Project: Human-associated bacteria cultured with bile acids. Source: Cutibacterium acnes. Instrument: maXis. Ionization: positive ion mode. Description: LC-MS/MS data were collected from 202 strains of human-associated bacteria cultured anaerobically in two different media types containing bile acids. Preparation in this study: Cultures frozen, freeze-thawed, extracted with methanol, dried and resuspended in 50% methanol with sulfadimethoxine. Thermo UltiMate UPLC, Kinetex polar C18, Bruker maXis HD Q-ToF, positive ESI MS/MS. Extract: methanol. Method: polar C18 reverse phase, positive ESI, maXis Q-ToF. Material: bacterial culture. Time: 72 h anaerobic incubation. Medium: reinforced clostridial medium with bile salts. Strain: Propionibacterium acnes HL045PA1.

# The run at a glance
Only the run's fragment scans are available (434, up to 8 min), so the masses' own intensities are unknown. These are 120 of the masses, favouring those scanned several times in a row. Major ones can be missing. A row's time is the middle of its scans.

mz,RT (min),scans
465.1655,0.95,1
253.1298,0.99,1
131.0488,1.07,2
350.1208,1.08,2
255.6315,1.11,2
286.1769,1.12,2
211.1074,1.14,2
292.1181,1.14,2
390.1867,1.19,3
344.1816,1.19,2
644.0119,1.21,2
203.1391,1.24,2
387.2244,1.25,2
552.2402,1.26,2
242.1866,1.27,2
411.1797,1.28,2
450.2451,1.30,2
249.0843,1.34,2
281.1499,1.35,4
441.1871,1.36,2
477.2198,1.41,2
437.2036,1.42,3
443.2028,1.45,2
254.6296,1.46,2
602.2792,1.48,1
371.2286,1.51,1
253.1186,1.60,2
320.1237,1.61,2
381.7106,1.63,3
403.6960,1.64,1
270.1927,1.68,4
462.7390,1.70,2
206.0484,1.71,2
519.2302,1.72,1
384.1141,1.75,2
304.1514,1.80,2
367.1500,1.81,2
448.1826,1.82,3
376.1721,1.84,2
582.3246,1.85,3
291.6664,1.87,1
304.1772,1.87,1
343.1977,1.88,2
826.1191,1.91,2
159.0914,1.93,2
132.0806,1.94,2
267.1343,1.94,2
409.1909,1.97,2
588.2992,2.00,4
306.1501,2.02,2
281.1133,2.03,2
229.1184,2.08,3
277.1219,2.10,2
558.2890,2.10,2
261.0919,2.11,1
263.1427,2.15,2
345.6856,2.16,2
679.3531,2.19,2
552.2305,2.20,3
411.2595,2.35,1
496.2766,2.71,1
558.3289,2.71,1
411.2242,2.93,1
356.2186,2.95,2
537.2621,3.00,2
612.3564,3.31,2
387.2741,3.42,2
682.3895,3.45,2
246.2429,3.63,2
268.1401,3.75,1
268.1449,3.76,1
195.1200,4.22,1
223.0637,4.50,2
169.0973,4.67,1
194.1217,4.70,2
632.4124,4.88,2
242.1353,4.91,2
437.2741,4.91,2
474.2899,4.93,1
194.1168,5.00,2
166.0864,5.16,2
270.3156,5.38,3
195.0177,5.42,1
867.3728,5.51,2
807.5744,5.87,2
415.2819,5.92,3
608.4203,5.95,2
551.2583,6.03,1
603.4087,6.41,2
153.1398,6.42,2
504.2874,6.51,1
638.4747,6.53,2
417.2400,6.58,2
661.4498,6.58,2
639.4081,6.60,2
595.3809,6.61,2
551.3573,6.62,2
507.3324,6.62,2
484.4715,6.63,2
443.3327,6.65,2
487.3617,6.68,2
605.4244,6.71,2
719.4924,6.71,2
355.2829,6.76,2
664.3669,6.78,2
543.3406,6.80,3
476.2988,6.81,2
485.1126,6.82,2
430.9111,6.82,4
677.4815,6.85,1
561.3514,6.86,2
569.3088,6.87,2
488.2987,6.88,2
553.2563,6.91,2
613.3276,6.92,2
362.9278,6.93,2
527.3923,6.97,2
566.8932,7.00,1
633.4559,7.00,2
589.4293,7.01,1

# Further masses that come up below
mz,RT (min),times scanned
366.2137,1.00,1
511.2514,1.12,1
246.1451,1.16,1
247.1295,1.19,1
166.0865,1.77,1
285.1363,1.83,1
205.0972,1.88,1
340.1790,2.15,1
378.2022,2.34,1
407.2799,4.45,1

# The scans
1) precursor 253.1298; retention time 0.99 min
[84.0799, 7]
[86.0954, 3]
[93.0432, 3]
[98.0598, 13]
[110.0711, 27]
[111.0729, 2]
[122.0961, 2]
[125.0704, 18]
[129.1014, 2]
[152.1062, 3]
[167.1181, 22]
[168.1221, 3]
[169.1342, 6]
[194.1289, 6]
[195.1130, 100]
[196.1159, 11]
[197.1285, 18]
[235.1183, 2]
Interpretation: Tentatively Pro-His, O=C(O)C(Cc1cnc[nH]1)NC(=O)C1CCCN1 or a related isomer (C11H16N4O3, [M+H]+). This scan alone may not settle the call. (p = 0.50).
Annotated peaks:
  197.1285 = C10H17N2O2+
  195.1130 = C10H15N2O2+
  194.1289 = C10H16N3O+
  169.1342 = C9H17N2O+
  167.1181 = C9H15N2O+
  125.0704 = C6H9N2O+
  110.0711 = C5H8N3+
  98.0598 = C5H8NO+
  84.0799 = C5H10N+
Candidates for C11H16N4O3 [M+H]+, with the chance of each:
  Pro-His, O=C(O)C(Cc1cnc[nH]1)NC(=O)C1CCCN1 0.28
  Histidylproline, NC(Cc1c[nH]cn1)C(=O)N1CCCC1C(=O)O 0.05
  other 0.67

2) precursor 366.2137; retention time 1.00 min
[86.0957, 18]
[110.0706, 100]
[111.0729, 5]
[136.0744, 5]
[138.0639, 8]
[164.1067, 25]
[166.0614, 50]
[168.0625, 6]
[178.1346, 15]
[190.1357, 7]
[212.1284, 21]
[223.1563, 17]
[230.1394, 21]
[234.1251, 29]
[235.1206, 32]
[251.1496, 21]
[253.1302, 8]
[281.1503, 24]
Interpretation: Tentatively CCC(C)C(N)C(=O)NC(Cc1cnc[nH]1)C(=O)N1CCCC1C(=O)O or a related isomer (C17H27N5O4, [M+H]+). (p = 0.52).
Annotated peaks:
  281.1503 = C14H21N2O4+
  253.1302 = C11H17N4O3+
  251.1496 = C12H19N4O2+
  235.1206 = C13H17NO3+•
  234.1251 = C14H18O3+•
  223.1563 = C11H19N4O+
  212.1284 = C11H18NO3+
  178.1346 = C10H16N3+
  166.0614 = C7H8N3O2+
  164.1067 = C10H14NO+
  110.0706 = C5H8N3+
  86.0957 = C5H12N+

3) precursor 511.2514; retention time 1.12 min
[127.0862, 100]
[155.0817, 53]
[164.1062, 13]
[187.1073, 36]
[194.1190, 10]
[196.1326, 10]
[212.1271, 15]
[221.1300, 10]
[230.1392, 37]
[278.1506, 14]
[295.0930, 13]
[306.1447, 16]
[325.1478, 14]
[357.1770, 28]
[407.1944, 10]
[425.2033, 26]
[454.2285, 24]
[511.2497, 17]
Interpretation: Tentatively CC(NC(=O)C1CCCN1C(=O)CNC(=O)C1CC(O)CN1C(=O)C1CCCN1C(=O)CN)C(=O)O or a related isomer (C22H34N6O8, [M+H]+). (p = 0.69). Likely class: Polypeptides.
Annotated peaks:
  511.2497 = precursor
  454.2285 = C20H32N5O7+
  425.2033 = C19H29N4O7+
  357.1770 = C15H25N4O6+
  306.1447 = C15H20N3O4+
  295.0930 = C13H15N2O6+
  278.1506 = C14H20N3O3+
  196.1326 = C11H18NO2+
  187.1073 = C8H15N2O3+
  164.1062 = C10H14NO+
  155.0817 = C7H11N2O2+
  127.0862 = C6H11N2O+

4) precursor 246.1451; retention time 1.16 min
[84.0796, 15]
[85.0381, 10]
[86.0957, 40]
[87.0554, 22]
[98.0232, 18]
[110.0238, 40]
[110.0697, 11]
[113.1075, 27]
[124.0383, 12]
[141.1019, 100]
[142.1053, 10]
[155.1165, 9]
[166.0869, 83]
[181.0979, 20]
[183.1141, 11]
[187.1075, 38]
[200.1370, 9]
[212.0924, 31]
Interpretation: Tentatively Asn-Leu, CC(C)CC(NC(=O)C(N)CC(N)=O)C(=O)O or a related isomer (C10H19N3O4, [M+H]+). (p = 0.61).
Annotated peaks:
  187.1075 = C8H15N2O3+
  181.0979 = C9H13N2O2+
  166.0869 = C9H12NO2+
  141.1019 = C7H13N2O+
  113.1075 = C6H13N2+
  110.0238 = C5H4NO2+
  98.0232 = C4H4NO2+
  87.0554 = C3H7N2O+
  86.0957 = C5H12N+

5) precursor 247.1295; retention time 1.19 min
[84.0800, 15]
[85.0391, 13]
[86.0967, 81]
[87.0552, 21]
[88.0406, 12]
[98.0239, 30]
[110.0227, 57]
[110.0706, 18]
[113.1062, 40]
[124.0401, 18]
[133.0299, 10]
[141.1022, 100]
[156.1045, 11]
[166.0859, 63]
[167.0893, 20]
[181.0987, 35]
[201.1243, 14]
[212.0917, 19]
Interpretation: Tentatively aspartylleucine, CC(C)CC(NC(=O)C(N)CC(=O)O)C(=O)O or a related isomer (C10H18N2O5, [M+H]+). (p = 0.57).
Annotated peaks:
  212.0917 = C10H14NO4+
  201.1243 = C9H17N2O3+
  166.0859 = C9H12NO2+
  141.1022 = C7H13N2O+
  124.0401 = C6H6NO2+
  110.0227 = C5H4NO2+
  98.0239 = C4H4NO2+
  87.0552 = C3H7N2O+
  86.0967 = C5H12N+
  85.0391 = C3H5N2O+
  84.0800 = C5H10N+

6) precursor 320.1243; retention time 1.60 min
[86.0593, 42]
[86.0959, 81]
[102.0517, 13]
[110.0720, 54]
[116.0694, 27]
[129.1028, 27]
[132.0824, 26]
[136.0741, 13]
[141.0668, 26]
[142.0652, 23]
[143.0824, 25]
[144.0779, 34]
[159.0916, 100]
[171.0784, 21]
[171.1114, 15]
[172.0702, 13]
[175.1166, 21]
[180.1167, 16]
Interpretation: Tentatively Tryptophyl-Aspartate, NC(Cc1c[nH]c2ccccc12)C(=O)NC(CC(=O)O)C(=O)O or a related isomer (C15H17N3O5, [M+H]+). (p = 0.62). Likely class: Carboxylic acids and derivatives.
Annotated peaks:
  171.0784 = C10H9N3+•
  159.0916 = C10H11N2+
  143.0824 = C6H11N2O2+
  142.0652 = C10H8N+
  129.1028 = C6H13N2O+
  110.0720 = C5H8N3+
  86.0959 = C5H12N+
  86.0593 = C4H8NO+

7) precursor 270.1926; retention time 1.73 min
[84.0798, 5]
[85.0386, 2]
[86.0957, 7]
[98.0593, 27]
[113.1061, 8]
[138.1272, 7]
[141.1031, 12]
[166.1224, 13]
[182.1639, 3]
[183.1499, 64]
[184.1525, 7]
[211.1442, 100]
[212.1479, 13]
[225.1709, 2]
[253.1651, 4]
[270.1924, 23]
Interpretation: C12H24N5O2+; most likely C12H23N5O2 as [M+H]+. No structure assigned. (p = 0.97).
Annotated peaks:
  270.1924 = precursor
  211.1442 = C11H19N2O2+
  183.1499 = C10H19N2O+
  166.1224 = C10H16NO+
  141.1031 = C7H13N2O+
  138.1272 = C9H16N+
  98.0593 = C5H8NO+
  86.0957 = C5H12N+
  84.0798 = C5H10N+
Candidates for C12H23N5O2 [M+H]+, with the chance of each:
  cyclo(L-Leu-Arg), CC(C)CC1NC(=O)C(CCCNC(=N)N)NC1=O 0.44
  CCC(C)C1NC(=O)C(CCCNC(=N)N)NC1=O (in silico) 0.07
  other 0.49

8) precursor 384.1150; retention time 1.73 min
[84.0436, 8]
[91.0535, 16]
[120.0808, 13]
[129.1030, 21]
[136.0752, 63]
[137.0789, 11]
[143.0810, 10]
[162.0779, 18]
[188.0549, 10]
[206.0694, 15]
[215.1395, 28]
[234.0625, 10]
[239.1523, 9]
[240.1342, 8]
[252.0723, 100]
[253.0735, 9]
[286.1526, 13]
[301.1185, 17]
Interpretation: Likely S-N6-succinyladenosine, O=C(O)CC(Nc1ncnc2c1ncn2C1OC(CO)C(O)C1O)C(=O)O (C14H17N5O8, [M+H]+). (p = 0.78).
Annotated peaks:
  252.0723 = C9H10N5O4+
  240.1342 = C11H18N3O3+
  234.0625 = C9H8N5O3+
  206.0694 = C10H10N2O3+•
  188.0549 = C7H10NO5+
  162.0779 = C7H8N5+
  143.0810 = C6H11N2O2+
  136.0752 = C8H10NO+
  129.1030 = C6H13N2O+
  120.0808 = C8H10N+
  91.0535 = C7H7+
  84.0436 = C4H6NO+
Candidates for C14H17N5O8 [M+H]+, with the chance of each:
  S-N6-succinyladenosine, O=C(O)CC(Nc1ncnc2c1ncn2C1OC(CO)C(O)C1O)C(=O)O 0.78
  other 0.22

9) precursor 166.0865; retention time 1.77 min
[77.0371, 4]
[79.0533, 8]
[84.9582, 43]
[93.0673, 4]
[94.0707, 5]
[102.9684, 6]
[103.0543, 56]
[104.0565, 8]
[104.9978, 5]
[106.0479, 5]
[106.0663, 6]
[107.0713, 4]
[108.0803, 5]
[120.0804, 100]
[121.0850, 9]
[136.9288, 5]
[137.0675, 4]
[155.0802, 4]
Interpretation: Likely Phenylalanine, NC(Cc1ccccc1)C(=O)O (C9H11NO2, [M+H]+). (p = 0.87).
Annotated peaks:
  120.0804 = C8H10N+ phenylalanine immonium
  108.0803 = C7H10N+
  103.0543 = C8H7+
  79.0533 = C6H7+
Candidates for C9H11NO2 [M+H]+, with the chance of each:
  Phenylalanine, NC(Cc1ccccc1)C(=O)O 0.87
  other 0.13

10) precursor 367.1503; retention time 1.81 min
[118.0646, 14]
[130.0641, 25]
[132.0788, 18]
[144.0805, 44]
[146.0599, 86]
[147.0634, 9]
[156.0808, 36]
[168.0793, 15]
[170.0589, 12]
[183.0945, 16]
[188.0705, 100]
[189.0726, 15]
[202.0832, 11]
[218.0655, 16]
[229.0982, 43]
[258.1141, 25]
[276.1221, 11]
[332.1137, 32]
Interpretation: C17H22N2O7, [M+H]+: 1-beta-D-Glucopyranosyl-L-tryptophan or an isomer (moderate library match). C(=O)(O)C(N)Cc1cn(C2OC(CO)C(O)C(O)C2O)c2ccccc12.
Annotated peaks:
  332.1137 = C17H18NO6+
  276.1221 = C15H18NO4+
  229.0982 = C13H13N2O2+
  218.0655 = C8H12NO6+
  188.0705 = C11H10NO2+
  156.0808 = C11H10N+
  146.0599 = C9H8NO+
  144.0805 = C10H10N+
  130.0641 = C9H8N+
  118.0646 = C8H8N+

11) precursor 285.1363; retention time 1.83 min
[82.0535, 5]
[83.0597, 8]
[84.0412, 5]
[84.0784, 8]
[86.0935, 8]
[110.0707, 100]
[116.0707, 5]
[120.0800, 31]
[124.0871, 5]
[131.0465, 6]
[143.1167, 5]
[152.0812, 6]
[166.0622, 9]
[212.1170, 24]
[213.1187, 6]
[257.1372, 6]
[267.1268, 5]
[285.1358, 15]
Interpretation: Tentatively CYCLO(-HIS-PHE), O=C1NC(Cc2cnc[nH]2)C(=O)NC1Cc1ccccc1 or a related isomer (C15H16N4O2, [M+H]+). (p = 0.58). Likely class: Carboxylic acids and derivatives.
Annotated peaks:
  285.1358 = precursor
  212.1170 = C13H14N3+
  152.0812 = C7H10N3O+
  124.0871 = C6H10N3+
  120.0800 = C8H10N+
  116.0707 = C5H10NO2+
  110.0707 = C5H8N3+
  83.0597 = C4H7N2+

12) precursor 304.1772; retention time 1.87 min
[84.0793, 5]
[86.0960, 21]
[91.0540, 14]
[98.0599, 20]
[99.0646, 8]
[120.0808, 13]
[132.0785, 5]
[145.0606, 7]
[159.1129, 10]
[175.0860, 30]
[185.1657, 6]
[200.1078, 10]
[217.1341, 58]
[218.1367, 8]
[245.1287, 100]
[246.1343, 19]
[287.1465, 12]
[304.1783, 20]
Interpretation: [M+H]+ of C15H21N5O2; probably N=C(N)NCCCC1NC(=O)C(Cc2ccccc2)NC1=O or a near isomer. (p = 0.73).
Annotated peaks:
  304.1783 = precursor
  245.1287 = C14H17N2O2+
  217.1341 = C13H17N2O+
  200.1078 = C13H14NO+
  175.0860 = C10H11N2O+
  159.1129 = C7H15N2O2+
  120.0808 = C8H10N+
  98.0599 = C5H8NO+
  91.0540 = C7H7+
  86.0960 = C5H12N+

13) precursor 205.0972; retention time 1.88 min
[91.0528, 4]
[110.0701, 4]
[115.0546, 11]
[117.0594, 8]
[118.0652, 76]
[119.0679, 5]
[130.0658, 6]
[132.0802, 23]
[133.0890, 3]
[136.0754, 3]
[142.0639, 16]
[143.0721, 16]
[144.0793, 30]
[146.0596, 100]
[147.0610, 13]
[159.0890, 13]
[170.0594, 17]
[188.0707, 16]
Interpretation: Putatively Tryptophan (C11H12N2O2, [M+H]+): NC(Cc1c[nH]c2ccccc12)C(=O)O.
Annotated peaks:
  188.0707 = C11H10NO2+
  170.0594 = C11H8NO+
  146.0596 = C9H8NO+
  143.0721 = C10H9N+•
  132.0802 = C9H10N+
  130.0658 = C9H8N+ indolylmethyl (quinolinium)
  118.0652 = C8H8N+
  115.0546 = C9H7+

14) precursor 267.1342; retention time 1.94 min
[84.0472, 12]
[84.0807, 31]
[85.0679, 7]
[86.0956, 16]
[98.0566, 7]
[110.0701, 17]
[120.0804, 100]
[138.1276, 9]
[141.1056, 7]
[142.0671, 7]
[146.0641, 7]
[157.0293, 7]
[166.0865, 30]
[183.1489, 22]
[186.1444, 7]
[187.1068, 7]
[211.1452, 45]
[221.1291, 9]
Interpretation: Tentatively H-Thr-Phe-OH, CC(O)C(N)C(=O)NC(Cc1ccccc1)C(=O)O or a related isomer (C13H18N2O4, [M+H]+). (p = 0.62).
Annotated peaks:
  221.1291 = C12H17N2O2+
  211.1452 = C11H19N2O2+
  187.1068 = C8H15N2O3+
  183.1489 = C10H19N2O+
  166.0865 = C9H12NO2+
  138.1276 = C9H16N+
  120.0804 = C8H10N+
  86.0956 = C5H12N+
  84.0807 = C5H10N+
Candidates for C13H18N2O4 [M+H]+, with the chance of each:
  H-Thr-Phe-OH, CC(O)C(N)C(=O)NC(Cc1ccccc1)C(=O)O 0.22
  other 0.78

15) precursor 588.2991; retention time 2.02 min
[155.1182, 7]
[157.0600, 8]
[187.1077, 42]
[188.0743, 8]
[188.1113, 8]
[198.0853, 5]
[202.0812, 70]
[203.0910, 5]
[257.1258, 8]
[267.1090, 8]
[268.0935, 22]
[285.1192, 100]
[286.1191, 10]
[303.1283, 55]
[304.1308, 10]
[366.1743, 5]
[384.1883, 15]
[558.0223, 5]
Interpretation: C24H42N7O10+; most likely C24H41N7O10 as [M+H]+. No structure assigned. (p = 0.93).
Annotated peaks:
  286.1191 = C15H16N3O3+
  203.0910 = C9H15O5+
  187.1077 = C8H15N2O3+
  157.0600 = C6H9N2O3+
  155.1182 = C8H15N2O+

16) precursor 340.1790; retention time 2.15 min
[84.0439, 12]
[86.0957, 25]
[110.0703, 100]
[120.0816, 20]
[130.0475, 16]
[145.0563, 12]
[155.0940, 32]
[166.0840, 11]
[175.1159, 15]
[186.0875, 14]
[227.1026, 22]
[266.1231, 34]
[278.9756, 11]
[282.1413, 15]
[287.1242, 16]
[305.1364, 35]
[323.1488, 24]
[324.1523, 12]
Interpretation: [M+H]+ of C18H21N5O2; probably Alogliptin, Cn1c(=O)cc(N2CCCC(N)C2)n(Cc2ccccc2C#N)c1=O or a near isomer. This scan alone may not settle the call. (p = 0.76).
Annotated peaks:
  323.1488 = C18H19N4O2+
  166.0840 = C7H10N4O+•
  120.0816 = C8H10N+
  110.0703 = C5H8N3+
  86.0957 = C5H12N+
  84.0439 = C4H6NO+
Candidates for C18H21N5O2 [M+H]+, with the chance of each:
  Alogliptin, Cn1c(=O)cc(N2CCCC(N)C2)n(Cc2ccccc2C#N)c1=O 0.40
  other 0.60

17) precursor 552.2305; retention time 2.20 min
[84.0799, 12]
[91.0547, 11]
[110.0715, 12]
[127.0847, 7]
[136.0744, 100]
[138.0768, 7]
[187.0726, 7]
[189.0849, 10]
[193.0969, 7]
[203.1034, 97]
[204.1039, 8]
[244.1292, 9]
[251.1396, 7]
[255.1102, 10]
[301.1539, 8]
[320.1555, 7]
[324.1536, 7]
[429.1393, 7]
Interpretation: C24H34N5O10+; most likely C24H33N5O10 as [M+H]+. No structure assigned. (p = 0.92). Likely class: Polypeptides. This scan alone may not settle the call.
Annotated peaks:
  324.1536 = C15H22N3O5+
  320.1555 = C11H22N5O6+
  301.1539 = C17H21N2O3+
  251.1396 = C13H19N2O3+
  244.1292 = C10H18N3O4+
  203.1034 = C8H15N2O4+
  193.0969 = C10H13N2O2+
  136.0744 = C6H8N4+•
  110.0715 = C5H8N3+
  91.0547 = C7H7+
  84.0799 = C5H10N+
Candidates for C24H33N5O10 [M+H]+, with the chance of each:
  CC(NC(=O)C(N)CC(=O)O)C(=O)NC(Cc1ccc(O)cc1)C(=O)N1CCCC1C(=O)NC(CO)C(=O)O 0.49
  other 0.51

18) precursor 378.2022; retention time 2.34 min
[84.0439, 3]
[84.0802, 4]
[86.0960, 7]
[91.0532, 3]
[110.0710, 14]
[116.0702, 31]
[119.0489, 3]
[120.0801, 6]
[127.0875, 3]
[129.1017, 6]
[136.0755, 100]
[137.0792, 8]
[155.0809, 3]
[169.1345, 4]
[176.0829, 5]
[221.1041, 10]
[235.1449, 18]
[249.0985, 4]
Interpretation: [M+H]+ of C19H27N3O5; probably Tyr-Val-Pro, CC(C)C(NC(=O)C(N)Cc1ccc(O)cc1)C(=O)N1CCCC1C(=O)O or a near isomer. (p = 0.76). Likely class: Carboxylic acids and derivatives.
Annotated peaks:
  235.1449 = C13H19N2O2+
  169.1345 = C9H17N2O+
  136.0755 = C8H10NO+
  129.1017 = C6H13N2O+
  120.0801 = C8H10N+
  116.0702 = C5H10NO2+
  110.0710 = C5H8N3+
  86.0960 = C5H12N+
  84.0802 = C5H10N+

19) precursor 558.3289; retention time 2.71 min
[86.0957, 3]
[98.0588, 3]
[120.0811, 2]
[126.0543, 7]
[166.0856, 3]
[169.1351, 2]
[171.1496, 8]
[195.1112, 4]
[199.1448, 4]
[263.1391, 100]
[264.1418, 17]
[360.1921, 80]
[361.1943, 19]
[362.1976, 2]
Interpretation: [M+H]+ of C29H43N5O6; probably CC(C)C(N)C(=O)NC(C(=O)N1CCCC1C(=O)N1CCCC1C(=O)NC(Cc1ccccc1)C(=O)O)C(C)C or a near isomer. (p = 0.78).
Annotated peaks:
  360.1921 = C19H26N3O4+
  263.1391 = C14H19N2O3+
  199.1448 = C10H19N2O2+
  171.1496 = C9H19N2O+
  126.0543 = C6H8NO2+

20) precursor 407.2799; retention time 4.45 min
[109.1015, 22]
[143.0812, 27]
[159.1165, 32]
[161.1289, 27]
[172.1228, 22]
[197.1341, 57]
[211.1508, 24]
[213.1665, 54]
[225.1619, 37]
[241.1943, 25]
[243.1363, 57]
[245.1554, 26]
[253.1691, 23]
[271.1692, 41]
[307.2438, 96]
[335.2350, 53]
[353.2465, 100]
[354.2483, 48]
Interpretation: Tentatively 3-alpha-7-beta-12-keto, CC(CCC(=O)O)C1CCC2C3C(O)CC4CC(O)CCC4(C)C3CC(=O)C12C or a related isomer (C24H38O5, [M+H]+). Much of the strong signal is not assigned to this ion.

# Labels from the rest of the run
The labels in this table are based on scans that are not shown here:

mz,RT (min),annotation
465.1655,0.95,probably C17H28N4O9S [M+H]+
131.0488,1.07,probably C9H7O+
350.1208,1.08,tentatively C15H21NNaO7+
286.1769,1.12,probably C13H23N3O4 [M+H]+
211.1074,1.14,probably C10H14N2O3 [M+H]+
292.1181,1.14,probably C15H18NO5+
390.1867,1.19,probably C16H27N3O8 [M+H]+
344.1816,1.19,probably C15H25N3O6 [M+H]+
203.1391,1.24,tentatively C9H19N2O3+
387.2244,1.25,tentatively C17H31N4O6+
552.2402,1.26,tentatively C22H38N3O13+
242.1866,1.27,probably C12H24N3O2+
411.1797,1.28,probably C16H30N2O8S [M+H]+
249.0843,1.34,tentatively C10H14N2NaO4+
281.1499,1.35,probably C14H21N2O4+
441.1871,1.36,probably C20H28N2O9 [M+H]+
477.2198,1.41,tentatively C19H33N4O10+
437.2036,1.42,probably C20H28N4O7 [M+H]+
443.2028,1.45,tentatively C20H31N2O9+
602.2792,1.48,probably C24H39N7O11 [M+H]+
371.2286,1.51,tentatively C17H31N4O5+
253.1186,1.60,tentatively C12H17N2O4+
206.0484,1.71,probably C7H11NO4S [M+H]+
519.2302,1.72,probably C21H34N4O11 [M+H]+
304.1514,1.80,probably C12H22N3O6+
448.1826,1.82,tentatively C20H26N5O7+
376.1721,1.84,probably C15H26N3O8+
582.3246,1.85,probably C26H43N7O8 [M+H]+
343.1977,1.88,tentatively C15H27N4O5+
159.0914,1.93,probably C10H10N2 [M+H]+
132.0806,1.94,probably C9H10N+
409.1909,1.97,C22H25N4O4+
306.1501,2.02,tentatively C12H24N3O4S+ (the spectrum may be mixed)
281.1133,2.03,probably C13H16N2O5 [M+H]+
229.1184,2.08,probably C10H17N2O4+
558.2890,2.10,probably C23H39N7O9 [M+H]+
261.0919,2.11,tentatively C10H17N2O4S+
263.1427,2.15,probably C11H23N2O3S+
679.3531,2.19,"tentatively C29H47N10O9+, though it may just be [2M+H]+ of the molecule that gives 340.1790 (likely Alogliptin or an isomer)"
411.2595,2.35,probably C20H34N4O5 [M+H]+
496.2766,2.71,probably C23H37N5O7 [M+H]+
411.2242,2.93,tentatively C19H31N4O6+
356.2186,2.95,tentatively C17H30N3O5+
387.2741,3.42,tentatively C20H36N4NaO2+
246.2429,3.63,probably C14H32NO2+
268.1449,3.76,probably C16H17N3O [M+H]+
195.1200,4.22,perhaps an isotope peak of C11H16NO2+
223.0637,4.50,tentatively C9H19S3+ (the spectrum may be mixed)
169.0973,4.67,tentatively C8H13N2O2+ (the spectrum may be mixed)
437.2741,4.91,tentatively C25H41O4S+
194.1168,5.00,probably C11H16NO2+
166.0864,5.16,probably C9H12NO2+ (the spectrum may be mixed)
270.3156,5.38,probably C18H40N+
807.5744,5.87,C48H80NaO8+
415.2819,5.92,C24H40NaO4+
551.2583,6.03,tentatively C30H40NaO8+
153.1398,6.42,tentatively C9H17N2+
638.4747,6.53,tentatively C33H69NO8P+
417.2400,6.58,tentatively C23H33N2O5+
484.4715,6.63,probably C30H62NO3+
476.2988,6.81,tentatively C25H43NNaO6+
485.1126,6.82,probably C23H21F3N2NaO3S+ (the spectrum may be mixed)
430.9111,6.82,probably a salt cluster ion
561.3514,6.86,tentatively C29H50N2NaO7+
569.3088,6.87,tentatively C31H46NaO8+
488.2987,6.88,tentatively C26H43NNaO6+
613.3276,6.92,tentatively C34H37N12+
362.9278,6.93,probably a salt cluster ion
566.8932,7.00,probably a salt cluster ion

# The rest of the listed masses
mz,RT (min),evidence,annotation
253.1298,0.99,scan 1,"tentatively Pro-His or an isomer, C11H16N4O3 [M+H]+"
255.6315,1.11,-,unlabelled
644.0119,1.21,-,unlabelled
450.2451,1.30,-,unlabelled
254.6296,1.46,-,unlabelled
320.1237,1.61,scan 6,"tentatively Tryptophyl-Aspartate or an isomer, C15H17N3O5 [M+H]+"
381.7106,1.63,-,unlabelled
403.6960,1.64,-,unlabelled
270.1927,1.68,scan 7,probably C12H23N5O2 [M+H]+
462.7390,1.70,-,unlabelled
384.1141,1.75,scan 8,"likely S-N6-succinyladenosine, C14H17N5O8 [M+H]+"
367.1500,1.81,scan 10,"tentatively 1-beta-D-Glucopyranosyl-L-tryptophan or an isomer, C17H22N2O7 [M+H]+"
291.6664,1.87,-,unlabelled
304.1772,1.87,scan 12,"likely N=C(N)NCCCC1NC(=O)C(Cc2ccccc2)NC1=O or an isomer, C15H21N5O2 [M+H]+"
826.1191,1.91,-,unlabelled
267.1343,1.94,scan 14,"tentatively H-Thr-Phe-OH or an isomer, C13H18N2O4 [M+H]+"
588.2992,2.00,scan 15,probably C24H41N7O10 [M+H]+
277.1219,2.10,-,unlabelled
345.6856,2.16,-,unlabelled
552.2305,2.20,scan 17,probably C24H33N5O10 [M+H]+
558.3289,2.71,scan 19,"likely CC(C)C(N)C(=O)NC(C(=O)N1CCCC1C(=O)N1CCCC1C(=O)NC(Cc1ccccc1)C(=O)O)C(C)C or an isomer, C29H43N5O6 [M+H]+"
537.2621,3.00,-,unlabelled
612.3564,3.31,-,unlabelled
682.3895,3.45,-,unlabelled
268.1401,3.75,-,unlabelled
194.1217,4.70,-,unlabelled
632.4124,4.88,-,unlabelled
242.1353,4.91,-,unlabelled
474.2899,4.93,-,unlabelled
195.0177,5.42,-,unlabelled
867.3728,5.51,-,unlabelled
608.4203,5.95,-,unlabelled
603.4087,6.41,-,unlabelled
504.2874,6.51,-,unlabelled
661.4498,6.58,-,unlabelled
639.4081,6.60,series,"probably a PEG-type polymer or detergent, in a series 44.026 Da apart in neutral mass"
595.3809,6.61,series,"probably a PEG-type polymer or detergent, in a series 44.026 Da apart in neutral mass"
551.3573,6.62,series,"probably a PEG-type polymer or detergent, in a series 44.026 Da apart in neutral mass"
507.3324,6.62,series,"probably a PEG-type polymer or detergent, in a series 44.026 Da apart in neutral mass"
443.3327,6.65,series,"probably a PEG-type polymer or detergent, in a series 44.026 Da apart in neutral mass"
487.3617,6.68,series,"probably a PEG-type polymer or detergent, in a series 44.026 Da apart in neutral mass"
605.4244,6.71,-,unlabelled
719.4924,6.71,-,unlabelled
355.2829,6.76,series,"probably a PEG-type polymer or detergent, in a series 44.026 Da apart in neutral mass"
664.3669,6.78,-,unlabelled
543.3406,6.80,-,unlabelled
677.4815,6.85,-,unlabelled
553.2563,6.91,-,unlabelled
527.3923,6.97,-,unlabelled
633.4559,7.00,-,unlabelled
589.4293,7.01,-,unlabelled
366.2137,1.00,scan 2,"tentatively CCC(C)C(N)C(=O)NC(Cc1cnc[nH]1)C(=O)N1CCCC1C(=O)O or an isomer, C17H27N5O4 [M+H]+"
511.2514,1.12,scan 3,"tentatively CC(NC(=O)C1CCCN1C(=O)CNC(=O)C1CC(O)CN1C(=O)C1CCCN1C(=O)CN)C(=O)O or an isomer, C22H34N6O8 [M+H]+"
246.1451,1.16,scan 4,"tentatively Asn-Leu or an isomer, C10H19N3O4 [M+H]+"
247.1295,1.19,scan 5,"tentatively aspartylleucine or an isomer, C10H18N2O5 [M+H]+"
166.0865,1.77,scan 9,"likely Phenylalanine, C9H11NO2 [M+H]+"
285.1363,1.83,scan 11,"tentatively CYCLO(-HIS-PHE) or an isomer, C15H16N4O2 [M+H]+"
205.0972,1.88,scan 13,"putatively Tryptophan, C11H12N2O2 [M+H]+"
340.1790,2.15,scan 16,"likely Alogliptin or an isomer, C18H21N5O2 [M+H]+"
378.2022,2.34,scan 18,"likely Tyr-Val-Pro or an isomer, C19H27N3O5 [M+H]+"
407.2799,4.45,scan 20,"tentatively 3-alpha-7-beta-12-keto or an isomer, C24H38O5 [M+H]+ (the spectrum may be mixed)"

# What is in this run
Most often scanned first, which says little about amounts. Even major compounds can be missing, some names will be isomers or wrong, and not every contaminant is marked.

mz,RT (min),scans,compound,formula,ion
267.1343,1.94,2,tentatively H-Thr-Phe-OH or an isomer,C13H18N2O4,[M+H]+
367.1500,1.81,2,tentatively 1-beta-D-Glucopyranosyl-L-tryptophan or an isomer,C17H22N2O7,[M+H]+
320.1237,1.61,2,tentatively Tryptophyl-Aspartate or an isomer,C15H17N3O5,[M+H]+
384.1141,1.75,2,likely S-N6-succinyladenosine,C14H17N5O8,[M+H]+
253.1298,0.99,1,tentatively Pro-His or an isomer,C11H16N4O3,[M+H]+
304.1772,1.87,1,likely N=C(N)NCCCC1NC(=O)C(Cc2ccccc2)NC1=O or an isomer,C15H21N5O2,[M+H]+
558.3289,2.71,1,likely CC(C)C(N)C(=O)NC(C(=O)N1CCCC1C(=O)N1CCCC1C(=O)NC(Cc1ccccc1)C(=O)O)C(C)C or an isomer,C29H43N5O6,[M+H]+
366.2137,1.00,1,tentatively CCC(C)C(N)C(=O)NC(Cc1cnc[nH]1)C(=O)N1CCCC1C(=O)O or an isomer,C17H27N5O4,[M+H]+
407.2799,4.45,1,tentatively 3-alpha-7-beta-12-keto or an isomer (the spectrum may be mixed),C24H38O5,[M+H]+
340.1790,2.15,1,likely Alogliptin or an isomer,C18H21N5O2,[M+H]+
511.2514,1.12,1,tentatively CC(NC(=O)C1CCCN1C(=O)CNC(=O)C1CC(O)CN1C(=O)C1CCCN1C(=O)CN)C(=O)O or an isomer,C22H34N6O8,[M+H]+
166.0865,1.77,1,likely Phenylalanine,C9H11NO2,[M+H]+
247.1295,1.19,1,tentatively aspartylleucine or an isomer,C10H18N2O5,[M+H]+
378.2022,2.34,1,likely Tyr-Val-Pro or an isomer,C19H27N3O5,[M+H]+
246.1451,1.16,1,tentatively Asn-Leu or an isomer,C10H19N3O4,[M+H]+
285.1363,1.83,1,tentatively CYCLO(-HIS-PHE) or an isomer,C15H16N4O2,[M+H]+
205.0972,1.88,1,putatively Tryptophan,C11H12N2O2,[M+H]+